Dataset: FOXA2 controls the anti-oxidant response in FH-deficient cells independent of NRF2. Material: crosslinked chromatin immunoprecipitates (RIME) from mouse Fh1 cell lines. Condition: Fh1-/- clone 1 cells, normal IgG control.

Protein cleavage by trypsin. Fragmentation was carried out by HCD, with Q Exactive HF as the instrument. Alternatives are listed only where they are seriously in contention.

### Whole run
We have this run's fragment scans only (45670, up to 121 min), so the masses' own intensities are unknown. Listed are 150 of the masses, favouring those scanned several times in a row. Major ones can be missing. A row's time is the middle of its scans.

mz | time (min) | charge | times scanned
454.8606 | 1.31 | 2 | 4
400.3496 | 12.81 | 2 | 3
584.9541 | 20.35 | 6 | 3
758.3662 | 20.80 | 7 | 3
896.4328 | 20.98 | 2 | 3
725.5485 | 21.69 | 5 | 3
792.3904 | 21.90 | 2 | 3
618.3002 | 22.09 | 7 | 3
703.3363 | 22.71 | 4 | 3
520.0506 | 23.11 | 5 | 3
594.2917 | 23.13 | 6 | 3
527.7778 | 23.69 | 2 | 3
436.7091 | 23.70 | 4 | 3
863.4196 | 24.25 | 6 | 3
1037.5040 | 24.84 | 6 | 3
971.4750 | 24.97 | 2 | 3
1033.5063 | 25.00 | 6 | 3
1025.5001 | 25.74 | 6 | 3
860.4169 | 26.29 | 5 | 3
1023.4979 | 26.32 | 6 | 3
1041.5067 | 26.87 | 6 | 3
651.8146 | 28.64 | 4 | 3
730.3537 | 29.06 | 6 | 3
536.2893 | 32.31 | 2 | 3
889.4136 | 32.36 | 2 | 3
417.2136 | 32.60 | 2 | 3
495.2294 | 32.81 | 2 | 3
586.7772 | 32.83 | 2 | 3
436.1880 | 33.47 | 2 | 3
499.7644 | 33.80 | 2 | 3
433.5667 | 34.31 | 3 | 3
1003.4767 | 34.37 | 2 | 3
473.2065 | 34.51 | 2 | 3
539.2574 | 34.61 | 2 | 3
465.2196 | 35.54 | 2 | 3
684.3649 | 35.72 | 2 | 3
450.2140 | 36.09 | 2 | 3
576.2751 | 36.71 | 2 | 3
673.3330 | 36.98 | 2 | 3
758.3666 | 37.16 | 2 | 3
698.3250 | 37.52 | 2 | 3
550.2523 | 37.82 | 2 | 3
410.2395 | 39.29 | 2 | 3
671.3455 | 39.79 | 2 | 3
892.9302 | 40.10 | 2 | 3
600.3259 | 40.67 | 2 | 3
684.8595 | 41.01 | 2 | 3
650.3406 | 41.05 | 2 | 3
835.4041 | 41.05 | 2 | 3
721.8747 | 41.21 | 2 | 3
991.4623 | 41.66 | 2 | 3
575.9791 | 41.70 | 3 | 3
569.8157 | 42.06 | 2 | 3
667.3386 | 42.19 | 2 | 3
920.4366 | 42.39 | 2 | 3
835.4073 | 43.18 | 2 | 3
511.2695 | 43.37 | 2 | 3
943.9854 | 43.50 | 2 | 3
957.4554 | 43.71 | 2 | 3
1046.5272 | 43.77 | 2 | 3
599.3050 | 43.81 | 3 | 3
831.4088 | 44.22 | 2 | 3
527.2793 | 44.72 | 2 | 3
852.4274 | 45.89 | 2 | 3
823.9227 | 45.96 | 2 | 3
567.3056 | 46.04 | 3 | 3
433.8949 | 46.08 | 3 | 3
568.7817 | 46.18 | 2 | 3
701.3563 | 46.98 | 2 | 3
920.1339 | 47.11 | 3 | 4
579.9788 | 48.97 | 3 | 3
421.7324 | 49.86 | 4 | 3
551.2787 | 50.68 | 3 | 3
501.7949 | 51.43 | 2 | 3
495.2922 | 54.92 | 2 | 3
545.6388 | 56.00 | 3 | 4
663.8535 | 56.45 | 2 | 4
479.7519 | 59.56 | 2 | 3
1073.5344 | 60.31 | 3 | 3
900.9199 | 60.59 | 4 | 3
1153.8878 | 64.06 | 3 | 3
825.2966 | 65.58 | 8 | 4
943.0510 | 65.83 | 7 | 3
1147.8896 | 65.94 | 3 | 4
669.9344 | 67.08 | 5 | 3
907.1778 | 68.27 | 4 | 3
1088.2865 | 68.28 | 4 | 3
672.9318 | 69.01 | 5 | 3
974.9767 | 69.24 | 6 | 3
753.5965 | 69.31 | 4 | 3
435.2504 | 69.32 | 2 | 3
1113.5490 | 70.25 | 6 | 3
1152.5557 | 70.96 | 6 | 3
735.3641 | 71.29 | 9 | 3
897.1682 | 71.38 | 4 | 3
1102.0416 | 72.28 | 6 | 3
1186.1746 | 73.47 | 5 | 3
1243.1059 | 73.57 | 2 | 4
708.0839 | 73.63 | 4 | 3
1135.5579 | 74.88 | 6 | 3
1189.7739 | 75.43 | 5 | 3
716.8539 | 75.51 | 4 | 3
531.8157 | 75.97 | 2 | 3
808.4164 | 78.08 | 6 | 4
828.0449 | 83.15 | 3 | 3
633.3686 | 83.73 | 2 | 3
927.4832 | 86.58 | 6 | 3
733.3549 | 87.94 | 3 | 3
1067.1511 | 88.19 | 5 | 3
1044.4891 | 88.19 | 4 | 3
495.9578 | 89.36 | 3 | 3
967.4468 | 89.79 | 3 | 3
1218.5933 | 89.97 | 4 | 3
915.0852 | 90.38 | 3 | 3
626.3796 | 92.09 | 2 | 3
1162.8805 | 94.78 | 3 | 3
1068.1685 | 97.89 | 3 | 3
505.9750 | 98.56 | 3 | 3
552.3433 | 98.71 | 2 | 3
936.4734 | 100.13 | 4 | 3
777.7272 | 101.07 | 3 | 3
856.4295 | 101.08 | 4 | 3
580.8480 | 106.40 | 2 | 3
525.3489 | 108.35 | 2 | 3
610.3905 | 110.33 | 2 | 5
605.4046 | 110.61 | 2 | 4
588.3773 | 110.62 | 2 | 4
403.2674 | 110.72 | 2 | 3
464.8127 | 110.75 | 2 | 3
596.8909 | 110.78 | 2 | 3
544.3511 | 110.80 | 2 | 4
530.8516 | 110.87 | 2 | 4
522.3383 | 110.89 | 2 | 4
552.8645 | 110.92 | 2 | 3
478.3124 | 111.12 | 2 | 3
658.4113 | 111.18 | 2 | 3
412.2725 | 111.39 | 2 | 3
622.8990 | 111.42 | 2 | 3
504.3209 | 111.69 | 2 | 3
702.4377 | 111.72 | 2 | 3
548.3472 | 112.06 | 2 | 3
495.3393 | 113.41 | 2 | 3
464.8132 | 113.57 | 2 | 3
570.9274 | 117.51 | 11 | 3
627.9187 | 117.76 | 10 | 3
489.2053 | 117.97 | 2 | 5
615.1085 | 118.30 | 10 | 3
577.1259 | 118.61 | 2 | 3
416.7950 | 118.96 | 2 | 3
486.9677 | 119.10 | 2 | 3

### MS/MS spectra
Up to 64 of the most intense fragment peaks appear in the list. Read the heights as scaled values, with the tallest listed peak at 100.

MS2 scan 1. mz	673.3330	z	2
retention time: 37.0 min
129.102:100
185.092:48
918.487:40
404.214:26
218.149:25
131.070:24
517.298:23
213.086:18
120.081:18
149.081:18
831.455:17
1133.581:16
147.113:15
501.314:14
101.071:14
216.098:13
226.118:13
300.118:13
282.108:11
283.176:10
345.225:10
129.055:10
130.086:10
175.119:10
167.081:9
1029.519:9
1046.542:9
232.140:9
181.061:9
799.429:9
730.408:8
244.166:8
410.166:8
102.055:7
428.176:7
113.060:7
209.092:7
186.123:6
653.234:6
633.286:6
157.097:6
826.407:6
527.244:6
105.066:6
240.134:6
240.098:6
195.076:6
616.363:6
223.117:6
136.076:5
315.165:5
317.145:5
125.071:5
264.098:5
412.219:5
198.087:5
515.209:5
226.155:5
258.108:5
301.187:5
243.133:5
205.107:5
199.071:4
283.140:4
Top candidate: DPSQSTNVLGEAK (prob. 99%)
Source protein: Immunoglobulin G-binding protein A (spa, P38507, Staphylococcus aureus), a common contaminant
Peak assignments:
129.102 y1-H2O
185.092 a2
918.487 y9
404.214 y4
218.149 y2
517.298 y5
213.086 b2
831.455 y8
1133.581 y11
147.113 y1
101.071 imm Q
216.098 int. SQ
300.118 b3
282.108 b3-H2O
130.086 y1-NH3
1029.519 y10-NH3
1046.542 y10
730.408 y7
410.166 b4-H2O
102.055 imm E
428.176 b4
240.098 int. GEA-H2O
195.076 b2-H2O
616.363 y6
315.165 int. TNV
317.145 int. QST
198.087 int. SQ-H2O
515.209 b5
258.108 int. GEA

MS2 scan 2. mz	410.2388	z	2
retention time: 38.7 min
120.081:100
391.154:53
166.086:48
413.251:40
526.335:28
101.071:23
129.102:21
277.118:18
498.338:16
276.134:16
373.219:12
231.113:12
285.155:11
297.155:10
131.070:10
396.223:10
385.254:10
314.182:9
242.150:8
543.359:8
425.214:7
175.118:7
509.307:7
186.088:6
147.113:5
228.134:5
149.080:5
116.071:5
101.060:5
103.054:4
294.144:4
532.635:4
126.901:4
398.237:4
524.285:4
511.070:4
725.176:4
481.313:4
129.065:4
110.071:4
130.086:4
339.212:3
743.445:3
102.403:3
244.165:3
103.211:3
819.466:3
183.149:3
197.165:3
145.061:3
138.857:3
Top candidate: KGQVIQF (prob. 95%)
Source protein: Large ribosomal subunit protein eL42 (Rpl36a, P83882)
Peak assignments:
120.081 imm F
166.086 y1
413.251 b4
526.335 b5
101.071 imm Q
277.118 y2-NH3
498.338 a5
276.134 y2-H2O
285.155 int. GQV
297.155 b3-NH3
396.223 b4-NH3
385.254 a4
314.182 b3
242.150 int. IQ
509.307 b5-NH3
186.088 int. GQ
228.134 int. QV
294.144 y2
398.237 int. GQVI

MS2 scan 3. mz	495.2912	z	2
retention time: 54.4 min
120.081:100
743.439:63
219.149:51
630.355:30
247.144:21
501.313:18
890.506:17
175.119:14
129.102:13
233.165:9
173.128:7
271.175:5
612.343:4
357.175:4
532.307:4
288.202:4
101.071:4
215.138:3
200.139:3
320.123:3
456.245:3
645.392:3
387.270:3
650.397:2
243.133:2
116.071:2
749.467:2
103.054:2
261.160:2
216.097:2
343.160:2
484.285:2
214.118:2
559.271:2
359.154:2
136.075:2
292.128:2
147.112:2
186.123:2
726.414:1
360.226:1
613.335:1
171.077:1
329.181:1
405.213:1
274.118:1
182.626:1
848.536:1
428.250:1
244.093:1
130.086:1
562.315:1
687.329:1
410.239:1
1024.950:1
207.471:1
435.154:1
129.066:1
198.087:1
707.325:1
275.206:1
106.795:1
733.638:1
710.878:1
Top candidate: VFLENVIR (prob. 99%)
Source protein: Histone H4 (H4c1, P62806)
Peak assignments:
120.081 imm F
743.439 y6
219.149 a2
630.355 y5
247.144 b2
501.313 y4
890.506 y7
175.119 y1
233.165 int. FL-CO
271.175 y2-NH3
612.343 y5-H2O
357.175 int. LEN
288.202 y2
215.138 int. LE-CO
456.245 int. LENV
387.270 y3
243.133 int. LE
261.160 int. FL
216.097 int. EN-CO
343.160 int. ENV
484.285 y4-NH3
214.118 int. NV
186.123 int. NV-CO
726.414 y6-NH3
360.226 b3
613.335 y5-NH3
244.093 int. EN

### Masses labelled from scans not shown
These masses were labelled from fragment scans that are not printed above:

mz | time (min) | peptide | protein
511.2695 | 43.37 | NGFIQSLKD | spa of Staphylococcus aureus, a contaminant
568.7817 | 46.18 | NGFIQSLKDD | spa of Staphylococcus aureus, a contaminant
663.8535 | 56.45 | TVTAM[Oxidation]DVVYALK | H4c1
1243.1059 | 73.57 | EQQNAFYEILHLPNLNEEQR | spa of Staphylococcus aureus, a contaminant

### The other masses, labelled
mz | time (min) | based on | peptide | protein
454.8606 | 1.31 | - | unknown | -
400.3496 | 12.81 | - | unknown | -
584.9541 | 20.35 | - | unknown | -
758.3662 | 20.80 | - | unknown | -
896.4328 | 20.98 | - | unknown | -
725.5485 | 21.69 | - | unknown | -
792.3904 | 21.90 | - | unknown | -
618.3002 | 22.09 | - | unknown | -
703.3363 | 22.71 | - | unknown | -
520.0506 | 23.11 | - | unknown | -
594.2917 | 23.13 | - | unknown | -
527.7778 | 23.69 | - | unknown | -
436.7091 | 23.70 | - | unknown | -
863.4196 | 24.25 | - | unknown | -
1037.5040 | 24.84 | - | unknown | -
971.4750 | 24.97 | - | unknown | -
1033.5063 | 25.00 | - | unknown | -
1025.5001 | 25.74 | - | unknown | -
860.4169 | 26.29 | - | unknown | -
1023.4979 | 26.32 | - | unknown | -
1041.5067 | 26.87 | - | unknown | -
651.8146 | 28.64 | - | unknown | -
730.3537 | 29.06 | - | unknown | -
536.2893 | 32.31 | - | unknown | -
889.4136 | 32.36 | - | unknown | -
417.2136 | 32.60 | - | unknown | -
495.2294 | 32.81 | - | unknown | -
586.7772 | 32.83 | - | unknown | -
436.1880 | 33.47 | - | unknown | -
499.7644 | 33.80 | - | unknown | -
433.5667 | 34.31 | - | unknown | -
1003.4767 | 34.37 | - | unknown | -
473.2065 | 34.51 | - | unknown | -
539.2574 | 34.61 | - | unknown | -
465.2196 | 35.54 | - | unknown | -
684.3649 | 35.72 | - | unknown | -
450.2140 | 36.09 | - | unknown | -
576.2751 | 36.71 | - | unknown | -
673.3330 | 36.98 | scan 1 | DPSQSTNVLGEAK | spa of Staphylococcus aureus, a contaminant
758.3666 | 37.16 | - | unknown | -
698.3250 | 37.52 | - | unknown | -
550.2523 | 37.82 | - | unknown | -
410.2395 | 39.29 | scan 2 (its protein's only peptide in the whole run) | KGQVIQF | Rpl36a (rests on one peptide)
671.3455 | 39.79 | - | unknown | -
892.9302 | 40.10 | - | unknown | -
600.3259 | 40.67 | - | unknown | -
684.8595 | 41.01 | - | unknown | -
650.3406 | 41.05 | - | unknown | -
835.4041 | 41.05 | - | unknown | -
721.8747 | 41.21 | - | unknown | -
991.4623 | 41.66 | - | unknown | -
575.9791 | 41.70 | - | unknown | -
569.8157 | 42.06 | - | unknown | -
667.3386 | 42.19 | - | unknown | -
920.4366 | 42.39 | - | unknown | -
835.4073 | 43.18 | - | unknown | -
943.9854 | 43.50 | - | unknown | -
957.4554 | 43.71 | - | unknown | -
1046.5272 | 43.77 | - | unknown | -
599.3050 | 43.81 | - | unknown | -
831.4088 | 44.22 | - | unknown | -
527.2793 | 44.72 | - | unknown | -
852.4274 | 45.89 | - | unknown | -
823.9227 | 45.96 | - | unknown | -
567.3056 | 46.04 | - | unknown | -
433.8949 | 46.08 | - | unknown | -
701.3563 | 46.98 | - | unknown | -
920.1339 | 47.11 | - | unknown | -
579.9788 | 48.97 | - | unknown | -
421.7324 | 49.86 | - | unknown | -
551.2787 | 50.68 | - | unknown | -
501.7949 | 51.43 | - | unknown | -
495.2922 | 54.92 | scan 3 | VFLENVIR | H4c1
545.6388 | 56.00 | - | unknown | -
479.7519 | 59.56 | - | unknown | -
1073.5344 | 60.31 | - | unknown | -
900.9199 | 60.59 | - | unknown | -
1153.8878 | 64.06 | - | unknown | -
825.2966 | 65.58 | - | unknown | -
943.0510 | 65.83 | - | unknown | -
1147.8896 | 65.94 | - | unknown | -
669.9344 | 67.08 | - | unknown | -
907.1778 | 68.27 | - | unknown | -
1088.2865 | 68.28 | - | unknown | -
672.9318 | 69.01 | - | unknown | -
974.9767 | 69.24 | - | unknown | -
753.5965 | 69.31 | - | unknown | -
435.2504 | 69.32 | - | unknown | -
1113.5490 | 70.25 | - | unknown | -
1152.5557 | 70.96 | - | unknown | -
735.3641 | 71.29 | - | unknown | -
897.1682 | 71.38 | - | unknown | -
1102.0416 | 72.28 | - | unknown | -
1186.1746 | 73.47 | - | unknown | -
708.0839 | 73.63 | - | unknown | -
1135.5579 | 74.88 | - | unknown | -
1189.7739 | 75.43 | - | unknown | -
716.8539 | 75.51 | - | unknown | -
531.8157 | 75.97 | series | likely an ethoxylated polymer, in a series 44.026 Da apart in neutral mass | -
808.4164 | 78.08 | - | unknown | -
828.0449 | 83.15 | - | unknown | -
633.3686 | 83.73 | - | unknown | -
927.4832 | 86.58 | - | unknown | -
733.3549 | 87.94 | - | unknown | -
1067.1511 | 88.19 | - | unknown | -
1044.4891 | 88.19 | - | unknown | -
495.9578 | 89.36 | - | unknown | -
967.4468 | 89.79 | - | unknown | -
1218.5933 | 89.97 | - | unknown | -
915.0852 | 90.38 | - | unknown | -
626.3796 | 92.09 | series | likely an ethoxylated polymer, in a series 44.026 Da apart in neutral mass | -
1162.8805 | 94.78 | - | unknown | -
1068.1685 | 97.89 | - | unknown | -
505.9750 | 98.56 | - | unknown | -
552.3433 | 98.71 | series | likely an ethoxylated polymer, in a series 44.026 Da apart in neutral mass | -
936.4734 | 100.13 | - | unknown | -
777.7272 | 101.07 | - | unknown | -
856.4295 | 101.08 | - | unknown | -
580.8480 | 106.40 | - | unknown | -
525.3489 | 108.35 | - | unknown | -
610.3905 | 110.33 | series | likely an ethoxylated polymer, in a series 44.026 Da apart in neutral mass | -
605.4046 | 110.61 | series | likely an ethoxylated polymer, in a series 44.026 Da apart in neutral mass | -
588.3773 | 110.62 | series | likely an ethoxylated polymer, in a series 44.026 Da apart in neutral mass | -
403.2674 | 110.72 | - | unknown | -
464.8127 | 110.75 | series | likely an ethoxylated polymer, in a series 44.026 Da apart in neutral mass | -
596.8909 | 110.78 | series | likely an ethoxylated polymer, in a series 44.026 Da apart in neutral mass | -
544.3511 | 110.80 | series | likely an ethoxylated polymer, in a series 44.026 Da apart in neutral mass | -
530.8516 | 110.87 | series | likely an ethoxylated polymer, in a series 44.026 Da apart in neutral mass | -
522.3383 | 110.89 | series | likely an ethoxylated polymer, in a series 44.026 Da apart in neutral mass | -
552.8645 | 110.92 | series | likely an ethoxylated polymer, in a series 44.026 Da apart in neutral mass | -
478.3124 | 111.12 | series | likely an ethoxylated polymer, in a series 44.026 Da apart in neutral mass | -
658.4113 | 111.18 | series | likely an ethoxylated polymer, in a series 44.026 Da apart in neutral mass | -
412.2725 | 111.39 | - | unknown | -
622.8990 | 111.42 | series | likely an ethoxylated polymer, in a series 44.026 Da apart in neutral mass | -
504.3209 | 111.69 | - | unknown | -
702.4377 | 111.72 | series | likely an ethoxylated polymer, in a series 44.026 Da apart in neutral mass | -
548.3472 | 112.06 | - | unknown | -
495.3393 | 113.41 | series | likely an ethoxylated polymer, in a series 44.026 Da apart in neutral mass | -
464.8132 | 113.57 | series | likely an ethoxylated polymer, in a series 44.026 Da apart in neutral mass | -
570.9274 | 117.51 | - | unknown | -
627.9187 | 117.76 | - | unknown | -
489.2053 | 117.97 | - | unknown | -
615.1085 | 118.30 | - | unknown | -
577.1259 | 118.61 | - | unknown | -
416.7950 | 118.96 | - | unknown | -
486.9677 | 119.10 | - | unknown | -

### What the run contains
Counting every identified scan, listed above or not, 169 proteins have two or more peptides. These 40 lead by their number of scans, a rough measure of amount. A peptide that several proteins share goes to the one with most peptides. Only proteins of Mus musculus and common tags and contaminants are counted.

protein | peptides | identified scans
Immunoglobulin G-binding protein A (spa, P38507, Staphylococcus aureus), a common contaminant | 134 | 1031
Albumin (ALB, P02769, Bos taurus), a common contaminant | 19 | 61
Myb-binding protein 1A (Mybbp1a, Q7TPV4) | 29 | 38
Histone H4 (H4c1, P62806) | 12 | 36
Nucleolin (Ncl, P09405) | 18 | 26
Keratin, type II cytoskeletal 1 (KRT1, P04264, Homo sapiens), a common contaminant | 14 | 25
Keratin, type I cytoskeletal 10 (KRT10, P13645, Homo sapiens), a common contaminant | 14 | 22
Trypsin (P00761, Sus scrofa), a common contaminant | 5 | 21
Keratin, type I cytoskeletal 9 (KRT9, P35527, Homo sapiens), a common contaminant | 11 | 19
Histone H2AX (H2ax, P27661) (or a close relative) | 11 | 18
Histone H2B type 1-F/J/L (H2bc7, P10853) (or a close relative) | 6 | 17
Histone H1.5 (H1-5, P43276) | 7 | 14
Nucleolar RNA helicase 2 (Ddx21, Q9JIK5) | 13 | 13
Nucleolar protein 56 (Nop56, Q9D6Z1) | 12 | 13
28S rRNA (cytosine-C(5))-methyltransferase (Nop2, Q922K7) | 11 | 12
Heterogeneous nuclear ribonucleoproteins A2/B1 (Hnrnpa2b1, O88569) | 9 | 12
Myosin-9 (Myh9, Q8VDD5) | 11 | 11
Actin, cytoplasmic 2 (Actg1, P63260) (or a close relative) | 7 | 11
rRNA 2'-O-methyltransferase fibrillarin (Fbl, P35550) | 7 | 11
Heterogeneous nuclear ribonucleoprotein K (Hnrnpk, P61979) | 8 | 10
Nucleolar protein 58 (Nop58, Q6DFW4) | 8 | 10
Histone H1.2 (H1-2, P15864) | 6 | 10
Nucleophosmin (Npm1, Q61937) | 4 | 10
Heterogeneous nuclear ribonucleoprotein A3 (Hnrnpa3, Q8BG05) | 9 | 9
Keratin, type II cytoskeletal 2 epidermal (KRT2, P35908, Homo sapiens), a common contaminant | 9 | 9
Probable ATP-dependent RNA helicase DDX5 (Ddx5, Q61656) | 8 | 9
Keratin, type I cytoskeletal 19 (Krt19, P19001) | 8 | 9
Heterogeneous nuclear ribonucleoprotein U (Hnrnpu, Q8VEK3) | 7 | 7
Heat shock cognate 71 kDa protein (Hspa8, P63017) | 7 | 7
ATP-dependent RNA helicase DDX54 (Ddx54, Q8K4L0) | 6 | 6
ATP-dependent RNA helicase A (Dhx9, O70133) | 6 | 6
Vimentin (Vim, P20152) | 6 | 6
Keratin, type I cytoskeletal 18 (Krt18, P05784) | 6 | 6
Heterogeneous nuclear ribonucleoprotein A1 (Hnrnpa1, P49312) | 6 | 6
RRP12-like protein (Rrp12, Q6P5B0) | 6 | 6
RNA cytidine acetyltransferase (Nat10, Q8K224) | 6 | 6
Large ribosomal subunit protein eL15 (Rpl15, Q9CZM2) | 6 | 6
Heterogeneous nuclear ribonucleoprotein L (Hnrnpl, Q8R081) | 4 | 6
Histone H1.1 (H1-1, P43275) | 4 | 6
Histone H2A type 2-A (Hist2h2aa1, Q6GSS7) (or a close relative) | 2 | 6